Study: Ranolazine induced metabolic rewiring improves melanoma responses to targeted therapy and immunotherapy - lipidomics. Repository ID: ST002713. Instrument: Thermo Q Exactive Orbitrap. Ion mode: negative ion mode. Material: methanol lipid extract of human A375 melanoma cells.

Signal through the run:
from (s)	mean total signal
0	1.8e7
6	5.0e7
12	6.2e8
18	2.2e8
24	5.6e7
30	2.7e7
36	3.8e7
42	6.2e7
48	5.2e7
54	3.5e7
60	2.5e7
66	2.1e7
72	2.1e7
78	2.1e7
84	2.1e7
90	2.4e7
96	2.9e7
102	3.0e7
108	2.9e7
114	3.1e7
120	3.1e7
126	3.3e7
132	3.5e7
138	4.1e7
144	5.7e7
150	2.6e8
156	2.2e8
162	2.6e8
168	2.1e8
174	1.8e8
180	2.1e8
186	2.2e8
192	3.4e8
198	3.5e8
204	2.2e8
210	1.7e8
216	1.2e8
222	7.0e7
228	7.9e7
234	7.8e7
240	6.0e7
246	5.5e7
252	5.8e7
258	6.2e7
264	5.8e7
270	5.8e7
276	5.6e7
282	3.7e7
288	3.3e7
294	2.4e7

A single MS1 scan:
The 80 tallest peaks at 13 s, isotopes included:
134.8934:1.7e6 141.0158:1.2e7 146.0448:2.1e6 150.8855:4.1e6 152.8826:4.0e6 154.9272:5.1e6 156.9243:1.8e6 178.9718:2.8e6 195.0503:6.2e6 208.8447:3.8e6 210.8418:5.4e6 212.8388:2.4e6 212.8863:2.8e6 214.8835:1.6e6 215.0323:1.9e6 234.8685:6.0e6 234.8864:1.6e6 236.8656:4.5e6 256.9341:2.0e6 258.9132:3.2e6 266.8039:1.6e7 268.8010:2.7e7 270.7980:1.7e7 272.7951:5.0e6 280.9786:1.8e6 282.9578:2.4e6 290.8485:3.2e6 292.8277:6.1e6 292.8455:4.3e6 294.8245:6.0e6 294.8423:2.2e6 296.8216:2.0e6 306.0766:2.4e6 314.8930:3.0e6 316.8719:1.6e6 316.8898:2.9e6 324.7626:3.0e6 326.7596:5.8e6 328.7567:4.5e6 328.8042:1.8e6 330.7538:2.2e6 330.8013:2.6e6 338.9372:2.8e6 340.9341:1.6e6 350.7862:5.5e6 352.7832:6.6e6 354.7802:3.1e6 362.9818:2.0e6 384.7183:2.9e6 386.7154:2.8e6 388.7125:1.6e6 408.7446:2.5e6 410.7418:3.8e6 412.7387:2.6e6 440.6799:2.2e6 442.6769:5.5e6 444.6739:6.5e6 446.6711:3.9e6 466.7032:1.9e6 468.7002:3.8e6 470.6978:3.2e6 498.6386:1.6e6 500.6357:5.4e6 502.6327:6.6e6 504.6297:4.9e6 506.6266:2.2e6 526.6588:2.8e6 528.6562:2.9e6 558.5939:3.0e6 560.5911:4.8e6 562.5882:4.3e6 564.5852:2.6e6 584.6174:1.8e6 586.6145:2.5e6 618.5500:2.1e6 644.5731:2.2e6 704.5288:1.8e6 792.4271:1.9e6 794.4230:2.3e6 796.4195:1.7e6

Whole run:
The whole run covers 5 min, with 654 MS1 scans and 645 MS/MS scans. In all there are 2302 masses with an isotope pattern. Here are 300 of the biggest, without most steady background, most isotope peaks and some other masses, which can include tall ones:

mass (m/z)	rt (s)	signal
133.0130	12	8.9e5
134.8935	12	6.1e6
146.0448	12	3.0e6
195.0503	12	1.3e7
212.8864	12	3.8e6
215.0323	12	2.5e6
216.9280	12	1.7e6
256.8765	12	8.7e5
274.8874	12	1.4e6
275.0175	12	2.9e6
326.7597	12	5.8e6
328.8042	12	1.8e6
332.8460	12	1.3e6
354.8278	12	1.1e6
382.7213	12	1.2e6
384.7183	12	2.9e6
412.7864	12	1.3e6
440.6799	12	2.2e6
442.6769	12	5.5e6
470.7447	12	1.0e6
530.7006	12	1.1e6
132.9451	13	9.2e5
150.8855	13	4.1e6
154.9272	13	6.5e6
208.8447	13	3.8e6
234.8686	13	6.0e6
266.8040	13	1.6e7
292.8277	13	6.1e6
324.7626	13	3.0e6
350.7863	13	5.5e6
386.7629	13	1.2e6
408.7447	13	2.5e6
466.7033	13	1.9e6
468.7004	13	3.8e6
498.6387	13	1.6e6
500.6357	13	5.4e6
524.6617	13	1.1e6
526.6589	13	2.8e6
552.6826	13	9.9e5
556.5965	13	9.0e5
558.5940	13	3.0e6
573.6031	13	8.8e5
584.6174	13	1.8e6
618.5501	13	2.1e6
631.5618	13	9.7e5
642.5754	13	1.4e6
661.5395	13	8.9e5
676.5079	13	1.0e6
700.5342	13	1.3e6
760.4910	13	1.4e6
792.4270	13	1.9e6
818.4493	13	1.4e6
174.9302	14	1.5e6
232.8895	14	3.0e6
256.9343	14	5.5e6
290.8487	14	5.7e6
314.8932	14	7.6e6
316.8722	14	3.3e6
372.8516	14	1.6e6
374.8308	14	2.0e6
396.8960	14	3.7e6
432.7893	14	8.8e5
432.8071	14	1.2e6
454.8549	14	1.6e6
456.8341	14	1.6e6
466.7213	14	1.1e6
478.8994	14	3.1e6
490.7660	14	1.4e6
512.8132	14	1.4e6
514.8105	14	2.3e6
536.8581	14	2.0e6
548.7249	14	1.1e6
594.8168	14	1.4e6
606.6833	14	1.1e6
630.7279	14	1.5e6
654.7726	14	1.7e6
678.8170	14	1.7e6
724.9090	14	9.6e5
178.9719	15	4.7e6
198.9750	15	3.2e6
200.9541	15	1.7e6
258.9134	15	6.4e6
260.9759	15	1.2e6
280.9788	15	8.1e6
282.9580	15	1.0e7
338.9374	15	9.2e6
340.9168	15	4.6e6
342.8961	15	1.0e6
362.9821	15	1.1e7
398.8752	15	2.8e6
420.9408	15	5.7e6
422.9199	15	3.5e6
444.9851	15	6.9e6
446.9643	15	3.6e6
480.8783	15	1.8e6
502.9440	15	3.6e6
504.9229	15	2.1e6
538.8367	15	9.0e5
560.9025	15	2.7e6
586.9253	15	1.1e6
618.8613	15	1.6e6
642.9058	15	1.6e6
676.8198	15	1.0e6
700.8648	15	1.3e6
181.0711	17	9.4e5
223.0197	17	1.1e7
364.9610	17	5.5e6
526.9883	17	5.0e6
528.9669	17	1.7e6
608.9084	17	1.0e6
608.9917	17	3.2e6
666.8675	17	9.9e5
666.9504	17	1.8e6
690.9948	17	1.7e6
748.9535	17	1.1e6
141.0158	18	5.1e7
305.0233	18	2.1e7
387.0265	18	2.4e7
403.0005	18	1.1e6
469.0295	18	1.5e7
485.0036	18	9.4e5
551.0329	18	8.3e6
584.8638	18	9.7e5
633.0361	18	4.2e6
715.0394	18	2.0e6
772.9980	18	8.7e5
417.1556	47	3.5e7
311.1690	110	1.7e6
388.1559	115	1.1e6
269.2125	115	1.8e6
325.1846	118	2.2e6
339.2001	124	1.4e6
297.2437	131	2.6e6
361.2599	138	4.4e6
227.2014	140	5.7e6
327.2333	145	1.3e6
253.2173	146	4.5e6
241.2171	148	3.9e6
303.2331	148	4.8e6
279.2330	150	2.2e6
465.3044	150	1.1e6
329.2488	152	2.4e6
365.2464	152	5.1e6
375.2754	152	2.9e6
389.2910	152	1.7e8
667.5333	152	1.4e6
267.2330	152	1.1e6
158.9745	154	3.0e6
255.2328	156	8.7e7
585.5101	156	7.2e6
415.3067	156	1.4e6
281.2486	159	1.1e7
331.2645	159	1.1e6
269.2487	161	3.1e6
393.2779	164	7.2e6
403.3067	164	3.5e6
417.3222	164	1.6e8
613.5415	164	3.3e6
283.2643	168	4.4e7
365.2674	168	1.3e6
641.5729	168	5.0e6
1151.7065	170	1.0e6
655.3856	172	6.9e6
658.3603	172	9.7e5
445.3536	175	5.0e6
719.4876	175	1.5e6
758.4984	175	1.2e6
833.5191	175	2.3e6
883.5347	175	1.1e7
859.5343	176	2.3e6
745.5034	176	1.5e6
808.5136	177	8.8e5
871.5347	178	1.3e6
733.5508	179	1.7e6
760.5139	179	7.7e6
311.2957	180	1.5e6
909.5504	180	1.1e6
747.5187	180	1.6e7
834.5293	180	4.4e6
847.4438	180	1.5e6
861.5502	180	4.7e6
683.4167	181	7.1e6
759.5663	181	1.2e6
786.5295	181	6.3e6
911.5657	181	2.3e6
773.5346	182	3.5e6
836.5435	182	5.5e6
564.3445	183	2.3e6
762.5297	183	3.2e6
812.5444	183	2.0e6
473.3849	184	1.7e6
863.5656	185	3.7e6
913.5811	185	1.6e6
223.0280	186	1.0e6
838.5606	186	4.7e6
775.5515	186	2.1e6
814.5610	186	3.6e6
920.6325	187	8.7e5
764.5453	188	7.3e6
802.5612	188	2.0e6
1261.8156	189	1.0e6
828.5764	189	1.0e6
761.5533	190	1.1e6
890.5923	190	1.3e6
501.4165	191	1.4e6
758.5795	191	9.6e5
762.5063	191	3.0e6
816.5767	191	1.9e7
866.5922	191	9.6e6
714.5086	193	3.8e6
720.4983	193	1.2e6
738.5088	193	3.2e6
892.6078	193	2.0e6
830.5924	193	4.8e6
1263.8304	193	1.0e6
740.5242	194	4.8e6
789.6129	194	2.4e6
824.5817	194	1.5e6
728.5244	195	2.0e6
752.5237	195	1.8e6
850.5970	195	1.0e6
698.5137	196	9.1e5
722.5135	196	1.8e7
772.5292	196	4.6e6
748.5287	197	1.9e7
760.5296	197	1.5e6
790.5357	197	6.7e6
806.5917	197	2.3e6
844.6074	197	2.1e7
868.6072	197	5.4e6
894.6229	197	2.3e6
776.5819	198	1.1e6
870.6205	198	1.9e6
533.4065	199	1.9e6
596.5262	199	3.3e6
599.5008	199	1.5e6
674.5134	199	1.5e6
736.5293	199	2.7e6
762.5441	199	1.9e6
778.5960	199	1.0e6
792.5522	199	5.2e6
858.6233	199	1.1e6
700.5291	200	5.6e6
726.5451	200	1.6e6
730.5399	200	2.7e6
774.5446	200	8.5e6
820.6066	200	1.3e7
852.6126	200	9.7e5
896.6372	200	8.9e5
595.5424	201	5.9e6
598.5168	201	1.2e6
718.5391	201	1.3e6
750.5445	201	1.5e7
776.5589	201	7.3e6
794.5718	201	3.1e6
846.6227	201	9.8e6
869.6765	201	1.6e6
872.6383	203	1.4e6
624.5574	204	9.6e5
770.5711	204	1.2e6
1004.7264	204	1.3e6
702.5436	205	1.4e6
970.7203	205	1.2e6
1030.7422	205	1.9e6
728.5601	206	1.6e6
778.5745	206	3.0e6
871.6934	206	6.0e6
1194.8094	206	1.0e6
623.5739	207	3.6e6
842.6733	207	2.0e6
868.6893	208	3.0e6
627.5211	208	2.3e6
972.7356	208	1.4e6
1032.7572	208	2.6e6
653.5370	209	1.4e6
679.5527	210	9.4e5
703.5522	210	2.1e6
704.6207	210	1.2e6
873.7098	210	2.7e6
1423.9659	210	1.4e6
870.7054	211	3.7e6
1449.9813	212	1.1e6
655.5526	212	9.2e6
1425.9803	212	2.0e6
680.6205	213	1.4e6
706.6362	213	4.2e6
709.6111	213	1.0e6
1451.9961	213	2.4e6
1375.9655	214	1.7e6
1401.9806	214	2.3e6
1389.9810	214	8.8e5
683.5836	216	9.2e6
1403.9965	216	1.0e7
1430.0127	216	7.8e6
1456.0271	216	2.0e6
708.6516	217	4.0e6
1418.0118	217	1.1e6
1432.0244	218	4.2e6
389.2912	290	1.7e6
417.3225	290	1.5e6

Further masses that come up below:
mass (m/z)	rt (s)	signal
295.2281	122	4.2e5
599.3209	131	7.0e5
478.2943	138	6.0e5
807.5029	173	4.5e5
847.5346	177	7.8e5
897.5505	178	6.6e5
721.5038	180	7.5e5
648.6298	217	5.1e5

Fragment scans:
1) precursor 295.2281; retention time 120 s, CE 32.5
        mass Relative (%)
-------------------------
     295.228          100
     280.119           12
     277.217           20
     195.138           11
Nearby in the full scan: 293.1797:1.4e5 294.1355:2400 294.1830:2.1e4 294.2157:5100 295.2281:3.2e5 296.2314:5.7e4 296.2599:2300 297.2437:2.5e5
Likely the lipid FA 18:2;O (C18H32O3, [M-H]-).

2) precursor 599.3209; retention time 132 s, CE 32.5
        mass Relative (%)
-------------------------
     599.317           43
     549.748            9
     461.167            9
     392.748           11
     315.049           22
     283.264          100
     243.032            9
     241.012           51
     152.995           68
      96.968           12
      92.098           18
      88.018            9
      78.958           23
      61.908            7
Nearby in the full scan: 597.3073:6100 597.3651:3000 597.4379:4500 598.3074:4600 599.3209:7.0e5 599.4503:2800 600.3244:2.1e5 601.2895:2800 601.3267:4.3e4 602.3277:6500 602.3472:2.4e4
Fragments are those of a lysophosphatidylinositol. Mass fits LPI 18:0, C27H53O12P, as [M-H]-.
Fragment ions: 241.012 C6H10O8P- | 283.264 C18H35O2- | 315.049 C9H16O10P- | 599.317 C27H52O12P- (precursor)

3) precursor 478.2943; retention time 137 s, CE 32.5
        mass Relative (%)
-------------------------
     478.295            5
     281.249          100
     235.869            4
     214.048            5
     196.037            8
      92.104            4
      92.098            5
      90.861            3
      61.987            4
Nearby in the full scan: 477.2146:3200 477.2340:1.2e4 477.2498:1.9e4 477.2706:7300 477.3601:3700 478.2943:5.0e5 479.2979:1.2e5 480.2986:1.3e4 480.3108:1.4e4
lysophosphatidylethanolamine; LPE 18:1; C23H46NO7P; [M-H]-. Double-bond position and branching are not determined.
Fragment ions: 196.037 C5H11NO5P- | 214.048 C5H13NO6P- | 281.249 C18H33O2- | 478.295 C23H45NO7P- (precursor)

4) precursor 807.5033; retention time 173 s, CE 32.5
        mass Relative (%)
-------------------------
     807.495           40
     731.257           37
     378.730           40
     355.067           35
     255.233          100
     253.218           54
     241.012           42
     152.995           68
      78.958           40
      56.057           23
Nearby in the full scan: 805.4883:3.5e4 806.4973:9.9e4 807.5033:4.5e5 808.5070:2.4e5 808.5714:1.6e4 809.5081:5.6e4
Level 3: PI 16:0_16:1 | C41H77O13P | [M-H]-. Chain lengths come from the fragments; sn-positions and double-bond positions are open.
Fragment ions: 152.995 C3H6O5P- | 241.012 C6H10O8P- | 253.218 C16H29O2- | 255.233 C16H31O2- | 355.067 C15H15O10- | 807.495 C41H76O13P- (precursor)

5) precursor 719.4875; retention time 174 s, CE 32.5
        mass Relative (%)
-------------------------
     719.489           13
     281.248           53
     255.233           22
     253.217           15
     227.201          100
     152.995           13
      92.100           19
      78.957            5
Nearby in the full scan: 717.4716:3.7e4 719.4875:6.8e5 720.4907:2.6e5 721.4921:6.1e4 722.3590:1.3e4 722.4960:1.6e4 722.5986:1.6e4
[M-H]- of PG 14:0_18:1, C38H73O10P (rule-based lipid annotation).
Fragment ions: 152.995 C3H6O5P- | 227.201 C14H27O2- | 253.217 C16H29O2- | 255.233 C16H31O2- | 281.248 C18H33O2- | 719.489 C38H72O10P- (precursor)

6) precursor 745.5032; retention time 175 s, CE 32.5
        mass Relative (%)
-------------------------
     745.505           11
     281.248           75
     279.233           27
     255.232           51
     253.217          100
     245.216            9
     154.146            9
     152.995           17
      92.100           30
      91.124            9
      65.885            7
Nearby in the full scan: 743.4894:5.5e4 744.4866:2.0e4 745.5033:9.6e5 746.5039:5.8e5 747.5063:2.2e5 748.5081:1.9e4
phosphatidylglycerol (or its isomer BMP); PG 34:2; C40H75O10P; [M-H]-.
Fragment ions: 152.995 C3H6O5P- | 253.217 C16H29O2- | 255.232 C16H31O2- | 279.233 C18H31O2- | 281.248 C18H33O2- | 745.505 C40H74O10P- (precursor)

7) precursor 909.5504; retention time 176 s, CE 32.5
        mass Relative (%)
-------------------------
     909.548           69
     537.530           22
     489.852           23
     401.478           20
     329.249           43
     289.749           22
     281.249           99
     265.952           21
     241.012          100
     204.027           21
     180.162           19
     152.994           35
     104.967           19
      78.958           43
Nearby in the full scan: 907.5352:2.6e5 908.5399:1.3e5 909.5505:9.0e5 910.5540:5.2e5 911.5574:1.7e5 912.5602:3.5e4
[M-H]- of PI 18:1_22:5, C49H83O13P (rule-based lipid annotation).
Fragment ions: 204.027 C7H8O7-• | 241.012 C6H10O8P- | 281.249 C18H33O2- | 329.249 C22H33O2- | 909.548 C49H82O13P- (precursor)

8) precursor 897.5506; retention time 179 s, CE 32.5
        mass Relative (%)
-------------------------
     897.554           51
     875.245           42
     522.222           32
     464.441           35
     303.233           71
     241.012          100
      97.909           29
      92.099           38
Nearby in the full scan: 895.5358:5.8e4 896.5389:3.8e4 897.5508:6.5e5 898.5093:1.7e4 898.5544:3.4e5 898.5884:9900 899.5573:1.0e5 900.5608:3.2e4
Likely the lipid PI 39:5 (C48H83O13P, [M-H]-). (p = 0.72).
Fragment ions: 241.012 C6H10O8P- | 303.233 C20H31O2- | 522.222 C23H39O11P-• | 897.554 C48H82O13P- (precursor)

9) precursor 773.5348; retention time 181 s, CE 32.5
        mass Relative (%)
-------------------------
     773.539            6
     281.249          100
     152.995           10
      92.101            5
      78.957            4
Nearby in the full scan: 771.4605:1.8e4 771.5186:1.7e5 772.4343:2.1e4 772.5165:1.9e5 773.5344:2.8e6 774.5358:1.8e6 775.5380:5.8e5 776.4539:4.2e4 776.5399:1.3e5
The fragments point to phosphatidylglycerol (or its isomer BMP): PG 18:1_18:1, C42H79O10P, [M-H]-.
Fragment ions: 281.249 C18H33O2- | 773.539 C42H78O10P- (precursor)

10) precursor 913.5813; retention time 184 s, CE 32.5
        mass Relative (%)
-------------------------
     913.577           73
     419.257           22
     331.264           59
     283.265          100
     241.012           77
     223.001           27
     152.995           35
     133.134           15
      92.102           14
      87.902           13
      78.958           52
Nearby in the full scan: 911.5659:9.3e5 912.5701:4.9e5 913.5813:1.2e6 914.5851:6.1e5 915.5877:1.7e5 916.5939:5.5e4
Lipid: PI 18:0_22:4 (C49H87O13P, [M-H]-).
Fragment ions: 152.995 C3H6O5P- | 223.001 C6H8O7P- | 241.012 C6H10O8P- | 283.265 C18H35O2- | 331.264 C22H35O2- | 419.257 C21H40O6P- | 913.577 C49H86O13P- (precursor)

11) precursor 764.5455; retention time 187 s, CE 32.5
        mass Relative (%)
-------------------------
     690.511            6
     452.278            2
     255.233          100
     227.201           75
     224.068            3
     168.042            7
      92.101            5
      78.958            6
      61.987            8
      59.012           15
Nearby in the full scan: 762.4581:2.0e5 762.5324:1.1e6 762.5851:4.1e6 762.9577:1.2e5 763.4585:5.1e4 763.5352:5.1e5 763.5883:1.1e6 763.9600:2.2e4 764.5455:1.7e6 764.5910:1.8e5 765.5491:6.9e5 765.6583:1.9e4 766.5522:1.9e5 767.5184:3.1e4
The fragments point to phosphatidylcholine: PC 14:0_16:0, C38H76NO8P, [M+CH3COO]-.
Fragment ions: 168.042 C4H11NO4P- | 227.201 C14H27O2- | 255.233 C16H31O2-

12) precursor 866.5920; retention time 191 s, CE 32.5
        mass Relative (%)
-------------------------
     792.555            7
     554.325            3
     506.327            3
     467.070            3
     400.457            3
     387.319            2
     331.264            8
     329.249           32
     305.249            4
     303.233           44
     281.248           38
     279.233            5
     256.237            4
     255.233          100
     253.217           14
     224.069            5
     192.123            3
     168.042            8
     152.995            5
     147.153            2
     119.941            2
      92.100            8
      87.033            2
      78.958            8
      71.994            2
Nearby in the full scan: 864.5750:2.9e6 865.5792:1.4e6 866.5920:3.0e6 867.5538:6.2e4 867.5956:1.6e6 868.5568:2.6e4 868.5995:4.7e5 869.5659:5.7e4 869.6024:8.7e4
phosphatidylcholine; PC 38:5; C46H82NO8P; [M+CH3COO]-. Only the total of carbons and double bonds is known.
Fragment ions: 168.042 C4H11NO4P- | 224.069 C7H15NO5P- | 253.217 C16H29O2- | 255.233 C16H31O2- | 279.233 C18H31O2- | 281.248 C18H33O2- | 303.233 C20H31O2- | 329.249 C22H33O2- | 331.264 C22H35O2- | 792.555 C45H79NO8P- (loss of C3H6O2)

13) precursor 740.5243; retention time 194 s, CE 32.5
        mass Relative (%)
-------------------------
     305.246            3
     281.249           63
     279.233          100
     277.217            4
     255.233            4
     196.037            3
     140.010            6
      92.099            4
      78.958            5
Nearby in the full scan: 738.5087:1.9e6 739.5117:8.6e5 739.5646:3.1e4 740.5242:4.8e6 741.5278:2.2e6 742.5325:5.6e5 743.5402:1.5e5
phosphatidylethanolamine; PE 18:1_18:2; C41H76NO8P; [M-H]-. Double-bond positions are not determined.
Fragment ions: 255.233 C16H31O2- | 279.233 C18H31O2- | 281.249 C18H33O2-

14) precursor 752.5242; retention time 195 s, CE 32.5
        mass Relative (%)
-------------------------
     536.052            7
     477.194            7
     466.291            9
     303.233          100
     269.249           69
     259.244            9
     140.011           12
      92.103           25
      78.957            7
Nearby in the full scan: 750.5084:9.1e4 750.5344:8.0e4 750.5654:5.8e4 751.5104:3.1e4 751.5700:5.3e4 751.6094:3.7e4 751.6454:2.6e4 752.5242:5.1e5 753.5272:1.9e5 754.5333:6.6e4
Fragments are those of a phosphatidylethanolamine. Mass fits PE 17:0_20:4, C42H76NO8P, as [M-H]-.
Fragment ions: 140.011 C6H4O4-• | 259.244 C19H31- | 269.249 C17H33O2- | 303.233 C20H31O2-

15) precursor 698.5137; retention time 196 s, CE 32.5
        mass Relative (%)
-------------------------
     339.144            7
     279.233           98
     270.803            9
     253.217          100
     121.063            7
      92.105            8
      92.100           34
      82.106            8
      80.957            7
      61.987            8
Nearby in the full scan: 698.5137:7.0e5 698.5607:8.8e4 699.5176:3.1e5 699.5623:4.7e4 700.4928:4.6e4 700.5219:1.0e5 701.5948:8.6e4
Likely the lipid PE 34:1 (C39H76NO8P, [M-H-H2O]-). This ion alone may not settle the call. (p = 0.88).
Fragment ions: 253.217 C16H29O2- | 279.233 C18H31O2-

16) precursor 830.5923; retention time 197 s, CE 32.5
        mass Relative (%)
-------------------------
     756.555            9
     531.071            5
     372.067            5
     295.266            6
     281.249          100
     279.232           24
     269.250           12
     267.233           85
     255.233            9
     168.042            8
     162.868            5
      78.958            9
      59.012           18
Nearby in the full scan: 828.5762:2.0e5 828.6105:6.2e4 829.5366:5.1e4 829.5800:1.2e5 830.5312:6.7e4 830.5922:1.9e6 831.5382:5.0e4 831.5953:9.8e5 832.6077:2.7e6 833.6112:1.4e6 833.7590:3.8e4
Lipid: PC 17:1_18:1 (C43H82NO8P, [M+CH3COO]-).
Fragment ions: 168.042 C4H11NO4P- | 255.233 C16H31O2- | 267.233 C17H31O2- | 279.232 C18H31O2- | 281.249 C18H33O2- | 756.555 C42H79NO8P- (loss of C3H6O2)

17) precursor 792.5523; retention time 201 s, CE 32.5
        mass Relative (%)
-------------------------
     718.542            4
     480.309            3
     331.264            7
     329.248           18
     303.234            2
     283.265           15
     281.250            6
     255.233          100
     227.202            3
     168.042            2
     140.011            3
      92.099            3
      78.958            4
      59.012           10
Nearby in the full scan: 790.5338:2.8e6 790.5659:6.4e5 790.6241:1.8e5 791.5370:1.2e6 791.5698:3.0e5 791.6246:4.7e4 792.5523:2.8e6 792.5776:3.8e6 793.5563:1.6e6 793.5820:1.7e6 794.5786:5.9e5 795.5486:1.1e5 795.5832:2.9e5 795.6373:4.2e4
Likely the lipid PE 38:2 (C43H82NO8P, [M+Na-2H]-). This ion alone may not settle the call. (p = 0.85) The spectrum may be mixed.
Fragment ions: 255.233 C16H31O2- | 283.265 C18H35O2- | 329.248 C22H33O2- | 331.264 C22H35O2-

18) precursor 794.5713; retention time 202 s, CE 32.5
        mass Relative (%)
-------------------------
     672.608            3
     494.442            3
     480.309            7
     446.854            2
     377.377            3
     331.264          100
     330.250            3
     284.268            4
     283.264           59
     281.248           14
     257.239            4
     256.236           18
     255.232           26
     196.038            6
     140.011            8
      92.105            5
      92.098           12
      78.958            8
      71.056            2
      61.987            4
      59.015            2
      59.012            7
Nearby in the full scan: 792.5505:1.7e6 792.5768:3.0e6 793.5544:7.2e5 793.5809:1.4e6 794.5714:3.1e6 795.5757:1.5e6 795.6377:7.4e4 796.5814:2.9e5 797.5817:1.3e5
Fragments are those of a phosphatidylethanolamine. Mass fits PE 18:0_22:4, C45H82NO8P, as [M-H]-. Chain lengths come from the fragments; sn-positions and double-bond positions are open.
Fragment ions: 196.038 C5H11NO5P- | 255.232 C16H31O2- | 281.248 C18H33O2- | 283.264 C18H35O2- | 331.264 C22H35O2- | 480.309 C23H47NO7P-

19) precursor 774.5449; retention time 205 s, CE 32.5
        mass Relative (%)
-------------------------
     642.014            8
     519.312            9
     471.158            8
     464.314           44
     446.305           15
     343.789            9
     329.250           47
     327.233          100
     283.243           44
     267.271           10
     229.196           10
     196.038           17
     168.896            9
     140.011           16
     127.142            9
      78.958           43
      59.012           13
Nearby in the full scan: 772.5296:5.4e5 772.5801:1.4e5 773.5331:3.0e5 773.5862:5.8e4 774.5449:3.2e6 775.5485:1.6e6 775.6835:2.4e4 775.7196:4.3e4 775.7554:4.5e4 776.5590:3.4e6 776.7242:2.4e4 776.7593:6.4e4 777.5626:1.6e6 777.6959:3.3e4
A weak lead: PE O-40:7, C45H78NO7P, [M-H]-. (p = 0.57).
Fragment ions: 140.011 C2H7NO4P- | 196.038 C5H11NO5P- | 229.196 C17H25- | 283.243 C21H31- | 327.233 C22H31O2- | 446.305 C23H45NO5P- | 464.314 C23H47NO6P-

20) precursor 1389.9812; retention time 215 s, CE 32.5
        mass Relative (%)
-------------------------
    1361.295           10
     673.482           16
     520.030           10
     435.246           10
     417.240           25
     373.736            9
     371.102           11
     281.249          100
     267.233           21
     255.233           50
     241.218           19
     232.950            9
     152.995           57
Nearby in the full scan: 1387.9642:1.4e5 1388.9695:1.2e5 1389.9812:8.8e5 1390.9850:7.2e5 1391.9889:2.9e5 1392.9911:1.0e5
A weak lead: CL 67:2, C76H144O17P2, [M-H]-. (p = 0.51).
Fragment ions: 152.995 C3H6O5P- | 241.218 C15H29O2- | 255.233 C16H31O2- | 267.233 C17H31O2- | 281.249 C18H33O2- | 371.102 C13H25O8P2-

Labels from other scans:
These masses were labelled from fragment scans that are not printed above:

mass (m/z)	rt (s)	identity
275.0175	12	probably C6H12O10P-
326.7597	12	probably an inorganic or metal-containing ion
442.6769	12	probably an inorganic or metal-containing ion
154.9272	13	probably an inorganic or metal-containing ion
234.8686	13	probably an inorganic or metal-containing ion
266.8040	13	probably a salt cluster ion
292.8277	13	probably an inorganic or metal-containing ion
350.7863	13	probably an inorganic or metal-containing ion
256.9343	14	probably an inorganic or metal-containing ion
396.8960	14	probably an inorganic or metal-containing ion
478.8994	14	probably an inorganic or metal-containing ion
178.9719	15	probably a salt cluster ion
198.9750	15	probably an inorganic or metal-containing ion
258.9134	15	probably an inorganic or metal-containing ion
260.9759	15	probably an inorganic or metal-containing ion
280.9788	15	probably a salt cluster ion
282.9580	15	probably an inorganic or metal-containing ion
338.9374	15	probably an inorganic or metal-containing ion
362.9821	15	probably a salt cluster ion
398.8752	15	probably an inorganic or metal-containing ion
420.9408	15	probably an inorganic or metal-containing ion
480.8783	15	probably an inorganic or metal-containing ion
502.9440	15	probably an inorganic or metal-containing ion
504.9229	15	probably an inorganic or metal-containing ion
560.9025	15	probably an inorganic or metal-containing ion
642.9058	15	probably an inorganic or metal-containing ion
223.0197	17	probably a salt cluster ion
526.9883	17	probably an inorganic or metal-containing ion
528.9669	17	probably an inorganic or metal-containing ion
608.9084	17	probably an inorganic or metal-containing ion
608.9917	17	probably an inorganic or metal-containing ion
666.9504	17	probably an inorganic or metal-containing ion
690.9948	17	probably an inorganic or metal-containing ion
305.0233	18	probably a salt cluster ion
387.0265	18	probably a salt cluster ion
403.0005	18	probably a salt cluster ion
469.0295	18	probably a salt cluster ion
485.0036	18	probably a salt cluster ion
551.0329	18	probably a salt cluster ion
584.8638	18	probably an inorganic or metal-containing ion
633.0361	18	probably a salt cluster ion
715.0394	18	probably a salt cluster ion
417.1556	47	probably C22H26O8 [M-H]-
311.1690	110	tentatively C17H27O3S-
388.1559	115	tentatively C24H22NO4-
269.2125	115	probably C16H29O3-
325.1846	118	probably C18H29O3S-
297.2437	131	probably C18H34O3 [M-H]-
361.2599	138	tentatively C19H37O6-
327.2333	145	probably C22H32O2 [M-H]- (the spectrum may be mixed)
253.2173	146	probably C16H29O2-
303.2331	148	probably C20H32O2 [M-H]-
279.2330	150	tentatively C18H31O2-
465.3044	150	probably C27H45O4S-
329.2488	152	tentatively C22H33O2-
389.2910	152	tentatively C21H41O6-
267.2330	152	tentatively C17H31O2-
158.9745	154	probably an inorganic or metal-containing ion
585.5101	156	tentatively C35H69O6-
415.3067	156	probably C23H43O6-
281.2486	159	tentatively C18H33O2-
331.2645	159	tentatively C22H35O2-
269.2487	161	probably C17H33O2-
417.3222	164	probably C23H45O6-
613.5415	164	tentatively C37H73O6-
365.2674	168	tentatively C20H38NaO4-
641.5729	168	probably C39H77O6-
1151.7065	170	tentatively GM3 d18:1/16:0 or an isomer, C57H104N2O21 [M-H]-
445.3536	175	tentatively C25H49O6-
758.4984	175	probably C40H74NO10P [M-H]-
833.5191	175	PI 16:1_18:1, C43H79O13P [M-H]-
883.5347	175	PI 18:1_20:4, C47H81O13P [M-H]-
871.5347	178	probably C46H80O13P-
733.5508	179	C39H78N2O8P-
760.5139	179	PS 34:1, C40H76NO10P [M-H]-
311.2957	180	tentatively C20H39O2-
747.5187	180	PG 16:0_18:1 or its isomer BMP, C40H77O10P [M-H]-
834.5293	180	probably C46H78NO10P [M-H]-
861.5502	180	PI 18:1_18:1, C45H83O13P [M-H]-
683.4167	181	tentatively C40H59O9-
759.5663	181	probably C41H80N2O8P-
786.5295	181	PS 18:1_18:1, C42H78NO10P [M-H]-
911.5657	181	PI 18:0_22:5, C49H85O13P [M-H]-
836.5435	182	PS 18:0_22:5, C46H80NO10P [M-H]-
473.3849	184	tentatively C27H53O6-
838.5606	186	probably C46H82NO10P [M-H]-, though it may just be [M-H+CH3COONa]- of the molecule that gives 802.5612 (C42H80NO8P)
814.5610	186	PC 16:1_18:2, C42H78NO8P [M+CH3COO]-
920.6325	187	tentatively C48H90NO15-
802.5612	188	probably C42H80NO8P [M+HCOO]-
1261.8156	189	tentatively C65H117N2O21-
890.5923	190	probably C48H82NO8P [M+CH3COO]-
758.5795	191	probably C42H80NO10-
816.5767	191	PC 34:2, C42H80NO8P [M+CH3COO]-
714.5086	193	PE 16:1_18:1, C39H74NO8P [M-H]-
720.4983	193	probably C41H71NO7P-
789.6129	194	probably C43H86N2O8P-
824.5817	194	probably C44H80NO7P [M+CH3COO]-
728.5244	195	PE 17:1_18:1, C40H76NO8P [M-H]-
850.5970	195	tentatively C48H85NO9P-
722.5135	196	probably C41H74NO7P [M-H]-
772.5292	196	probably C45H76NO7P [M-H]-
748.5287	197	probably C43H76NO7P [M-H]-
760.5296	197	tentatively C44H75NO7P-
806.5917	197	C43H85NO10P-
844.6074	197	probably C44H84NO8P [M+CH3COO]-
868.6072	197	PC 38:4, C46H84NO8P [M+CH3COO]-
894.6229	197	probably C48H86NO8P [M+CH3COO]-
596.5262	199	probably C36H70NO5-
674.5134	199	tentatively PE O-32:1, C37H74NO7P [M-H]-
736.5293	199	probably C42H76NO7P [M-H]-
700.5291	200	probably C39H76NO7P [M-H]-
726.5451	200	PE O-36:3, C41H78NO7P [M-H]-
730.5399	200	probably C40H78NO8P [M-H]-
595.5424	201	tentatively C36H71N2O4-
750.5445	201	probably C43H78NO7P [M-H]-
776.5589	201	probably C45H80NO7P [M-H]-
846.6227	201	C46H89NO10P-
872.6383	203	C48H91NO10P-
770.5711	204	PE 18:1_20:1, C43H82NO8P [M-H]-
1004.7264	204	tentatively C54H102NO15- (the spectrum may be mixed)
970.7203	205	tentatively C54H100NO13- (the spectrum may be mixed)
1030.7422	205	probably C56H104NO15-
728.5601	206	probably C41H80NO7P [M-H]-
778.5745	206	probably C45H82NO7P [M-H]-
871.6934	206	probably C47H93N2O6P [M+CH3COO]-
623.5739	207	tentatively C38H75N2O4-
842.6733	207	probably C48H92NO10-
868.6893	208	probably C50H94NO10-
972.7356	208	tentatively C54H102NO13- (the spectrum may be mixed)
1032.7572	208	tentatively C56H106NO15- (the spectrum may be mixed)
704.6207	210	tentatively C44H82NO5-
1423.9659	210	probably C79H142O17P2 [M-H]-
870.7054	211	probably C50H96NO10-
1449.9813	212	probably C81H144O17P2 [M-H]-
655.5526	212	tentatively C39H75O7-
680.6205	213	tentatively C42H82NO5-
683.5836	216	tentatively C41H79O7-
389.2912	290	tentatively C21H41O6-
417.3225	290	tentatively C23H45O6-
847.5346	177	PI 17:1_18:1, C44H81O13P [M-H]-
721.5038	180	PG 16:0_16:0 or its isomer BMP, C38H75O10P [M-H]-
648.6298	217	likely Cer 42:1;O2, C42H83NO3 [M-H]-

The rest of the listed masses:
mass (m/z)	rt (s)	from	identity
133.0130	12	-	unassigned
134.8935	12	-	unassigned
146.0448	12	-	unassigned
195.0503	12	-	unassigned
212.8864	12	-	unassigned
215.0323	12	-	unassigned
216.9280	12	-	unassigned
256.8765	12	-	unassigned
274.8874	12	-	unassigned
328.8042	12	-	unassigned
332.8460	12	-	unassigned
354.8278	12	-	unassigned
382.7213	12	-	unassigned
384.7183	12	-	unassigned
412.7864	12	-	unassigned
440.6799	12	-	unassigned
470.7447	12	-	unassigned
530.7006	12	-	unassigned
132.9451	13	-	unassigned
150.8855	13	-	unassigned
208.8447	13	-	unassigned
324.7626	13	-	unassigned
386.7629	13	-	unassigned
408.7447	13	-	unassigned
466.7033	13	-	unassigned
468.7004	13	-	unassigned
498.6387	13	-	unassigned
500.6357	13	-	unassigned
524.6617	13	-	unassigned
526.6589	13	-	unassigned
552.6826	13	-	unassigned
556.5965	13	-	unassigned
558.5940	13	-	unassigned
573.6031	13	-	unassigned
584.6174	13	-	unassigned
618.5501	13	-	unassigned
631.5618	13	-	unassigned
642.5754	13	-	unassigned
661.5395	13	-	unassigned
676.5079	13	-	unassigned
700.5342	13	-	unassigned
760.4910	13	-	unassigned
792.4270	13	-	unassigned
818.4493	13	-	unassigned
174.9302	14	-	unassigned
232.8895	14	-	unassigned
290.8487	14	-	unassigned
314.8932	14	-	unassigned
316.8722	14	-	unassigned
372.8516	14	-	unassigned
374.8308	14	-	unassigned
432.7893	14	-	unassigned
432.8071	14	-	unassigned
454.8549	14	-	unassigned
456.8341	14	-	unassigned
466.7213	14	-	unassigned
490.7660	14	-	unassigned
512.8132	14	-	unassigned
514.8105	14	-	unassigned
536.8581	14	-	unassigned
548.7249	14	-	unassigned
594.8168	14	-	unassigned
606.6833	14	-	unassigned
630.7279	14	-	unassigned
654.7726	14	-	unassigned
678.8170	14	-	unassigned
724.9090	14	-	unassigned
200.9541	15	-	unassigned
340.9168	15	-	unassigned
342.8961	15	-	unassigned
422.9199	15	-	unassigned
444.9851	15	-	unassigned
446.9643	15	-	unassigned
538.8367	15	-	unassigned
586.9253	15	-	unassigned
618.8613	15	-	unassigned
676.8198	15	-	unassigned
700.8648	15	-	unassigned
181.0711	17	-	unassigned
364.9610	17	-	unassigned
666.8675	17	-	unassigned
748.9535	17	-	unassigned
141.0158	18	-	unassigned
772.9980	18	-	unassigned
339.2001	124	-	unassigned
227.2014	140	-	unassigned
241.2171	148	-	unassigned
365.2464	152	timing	probably [M+Cl]- of the molecule that gives 389.2910 (tentatively C19H38O4)
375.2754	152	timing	probably [M+HCOO]- of the molecule that gives 389.2910 (tentatively C19H38O4)
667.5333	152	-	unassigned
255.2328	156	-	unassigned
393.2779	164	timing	probably [M+Cl]- of the molecule that gives 417.3222 (C21H42O4)
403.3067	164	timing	probably [M+HCOO]- of the molecule that gives 417.3222 (C21H42O4)
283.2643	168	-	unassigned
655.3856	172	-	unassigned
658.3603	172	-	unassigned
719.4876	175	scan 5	PG 14:0_18:1 or its isomer BMP, C38H73O10P [M-H]-
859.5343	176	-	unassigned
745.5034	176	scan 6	PG 34:2 or its isomer BMP, C40H75O10P [M-H]-
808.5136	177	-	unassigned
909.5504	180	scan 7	PI 18:1_22:5, C49H83O13P [M-H]-
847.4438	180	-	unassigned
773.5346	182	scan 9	PG 18:1_18:1 or its isomer BMP, C42H79O10P [M-H]-
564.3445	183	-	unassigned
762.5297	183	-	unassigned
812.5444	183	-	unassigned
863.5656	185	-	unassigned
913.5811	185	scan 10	PI 18:0_22:4, C49H87O13P [M-H]-
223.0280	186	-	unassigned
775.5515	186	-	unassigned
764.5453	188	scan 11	PC 14:0_16:0, C38H76NO8P [M+CH3COO]-
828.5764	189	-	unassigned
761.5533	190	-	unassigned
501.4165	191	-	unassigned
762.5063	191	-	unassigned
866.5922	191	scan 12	PC 38:5, C46H82NO8P [M+CH3COO]-
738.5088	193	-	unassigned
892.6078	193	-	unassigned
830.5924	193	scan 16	PC 17:1_18:1, C43H82NO8P [M+CH3COO]-
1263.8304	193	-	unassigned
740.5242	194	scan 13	PE 18:1_18:2, C41H76NO8P [M-H]-
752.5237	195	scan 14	PE 17:0_20:4, C42H76NO8P [M-H]-
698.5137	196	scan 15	likely PE 34:1, C39H76NO8P [M-H-H2O]-
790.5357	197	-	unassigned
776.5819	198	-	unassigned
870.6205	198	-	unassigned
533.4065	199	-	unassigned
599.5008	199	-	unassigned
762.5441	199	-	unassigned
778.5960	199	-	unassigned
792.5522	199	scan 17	likely PE 38:2, C43H82NO8P [M+Na-2H]- (the spectrum may be mixed)
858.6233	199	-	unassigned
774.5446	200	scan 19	tentatively PE O-40:7, C45H78NO7P [M-H]-
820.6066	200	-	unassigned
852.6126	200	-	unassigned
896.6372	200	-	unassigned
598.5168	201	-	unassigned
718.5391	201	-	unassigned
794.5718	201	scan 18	PE 18:0_22:4, C45H82NO8P [M-H]-
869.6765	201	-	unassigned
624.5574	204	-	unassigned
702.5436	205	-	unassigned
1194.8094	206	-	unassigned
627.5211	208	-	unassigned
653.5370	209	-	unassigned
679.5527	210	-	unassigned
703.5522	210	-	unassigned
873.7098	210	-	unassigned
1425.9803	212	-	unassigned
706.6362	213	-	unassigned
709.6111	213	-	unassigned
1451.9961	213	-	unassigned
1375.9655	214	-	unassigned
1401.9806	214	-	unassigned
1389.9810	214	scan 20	tentatively CL 67:2, C76H144O17P2 [M-H]-
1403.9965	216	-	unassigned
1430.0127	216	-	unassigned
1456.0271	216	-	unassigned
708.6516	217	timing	probably [M+CH3COO]- of the molecule that gives 648.6298 (likely Cer 42:1;O2)
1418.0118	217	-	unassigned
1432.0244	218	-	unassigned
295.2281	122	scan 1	likely FA 18:2;O, C18H32O3 [M-H]-
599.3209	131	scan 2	LPI 18:0, C27H53O12P [M-H]-
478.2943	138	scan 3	LPE 18:1, C23H46NO7P [M-H]-
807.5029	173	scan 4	PI 16:0_16:1, C41H77O13P [M-H]-
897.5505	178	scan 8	likely PI 39:5, C48H83O13P [M-H]-

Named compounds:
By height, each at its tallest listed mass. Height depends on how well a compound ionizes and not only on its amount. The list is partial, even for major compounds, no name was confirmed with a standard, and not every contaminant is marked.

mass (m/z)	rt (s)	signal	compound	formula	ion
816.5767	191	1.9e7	PC 34:2	C42H80NO8P	[M+CH3COO]-
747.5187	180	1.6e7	PG 16:0_18:1 or its isomer BMP	C40H77O10P	[M-H]-
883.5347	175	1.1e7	PI 18:1_20:4	C47H81O13P	[M-H]-
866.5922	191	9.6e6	PC 38:5	C46H82NO8P	[M+CH3COO]-
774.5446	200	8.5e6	tentatively PE O-40:7	C45H78NO7P	[M-H]-
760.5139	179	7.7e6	PS 34:1	C40H76NO10P	[M-H]-
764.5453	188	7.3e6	PC 14:0_16:0	C38H76NO8P	[M+CH3COO]-
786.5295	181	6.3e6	PS 18:1_18:1	C42H78NO10P	[M-H]-
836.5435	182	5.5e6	PS 18:0_22:5	C46H80NO10P	[M-H]-
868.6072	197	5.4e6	PC 38:4	C46H84NO8P	[M+CH3COO]-
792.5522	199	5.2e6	likely PE 38:2 (the spectrum may be mixed)	C43H82NO8P	[M+Na-2H]-
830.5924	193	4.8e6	PC 17:1_18:1	C43H82NO8P	[M+CH3COO]-
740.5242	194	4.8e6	PE 18:1_18:2	C41H76NO8P	[M-H]-
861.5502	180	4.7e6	PI 18:1_18:1	C45H83O13P	[M-H]-
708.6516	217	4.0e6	likely Cer 42:1;O2	C42H83NO3	probably [M+CH3COO]-
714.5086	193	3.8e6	PE 16:1_18:1	C39H74NO8P	[M-H]-
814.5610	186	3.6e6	PC 16:1_18:2	C42H78NO8P	[M+CH3COO]-
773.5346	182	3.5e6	PG 18:1_18:1 or its isomer BMP	C42H79O10P	[M-H]-
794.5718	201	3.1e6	PE 18:0_22:4	C45H82NO8P	[M-H]-
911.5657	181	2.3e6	PI 18:0_22:5	C49H85O13P	[M-H]-
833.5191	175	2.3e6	PI 16:1_18:1	C43H79O13P	[M-H]-
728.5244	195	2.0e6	PE 17:1_18:1	C40H76NO8P	[M-H]-
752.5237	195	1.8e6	PE 17:0_20:4	C42H76NO8P	[M-H]-
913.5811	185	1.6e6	PI 18:0_22:4	C49H87O13P	[M-H]-
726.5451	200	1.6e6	PE O-36:3	C41H78NO7P	[M-H]-
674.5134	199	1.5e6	tentatively PE O-32:1	C37H74NO7P	[M-H]-
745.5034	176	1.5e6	PG 34:2 or its isomer BMP	C40H75O10P	[M-H]-
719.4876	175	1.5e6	PG 14:0_18:1 or its isomer BMP	C38H73O10P	[M-H]-
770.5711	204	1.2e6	PE 18:1_20:1	C43H82NO8P	[M-H]-
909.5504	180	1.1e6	PI 18:1_22:5	C49H83O13P	[M-H]-
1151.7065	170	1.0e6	tentatively GM3 d18:1/16:0 or an isomer	C57H104N2O21	[M-H]-
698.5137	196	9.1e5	likely PE 34:1	C39H76NO8P	[M-H-H2O]-
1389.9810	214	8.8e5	tentatively CL 67:2	C76H144O17P2	[M-H]-
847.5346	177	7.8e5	PI 17:1_18:1	C44H81O13P	[M-H]-
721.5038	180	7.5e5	PG 16:0_16:0 or its isomer BMP	C38H75O10P	[M-H]-
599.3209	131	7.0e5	LPI 18:0	C27H53O12P	[M-H]-
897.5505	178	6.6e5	likely PI 39:5	C48H83O13P	[M-H]-
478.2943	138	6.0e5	LPE 18:1	C23H46NO7P	[M-H]-
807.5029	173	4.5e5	PI 16:0_16:1	C41H77O13P	[M-H]-
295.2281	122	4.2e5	likely FA 18:2;O	C18H32O3	[M-H]-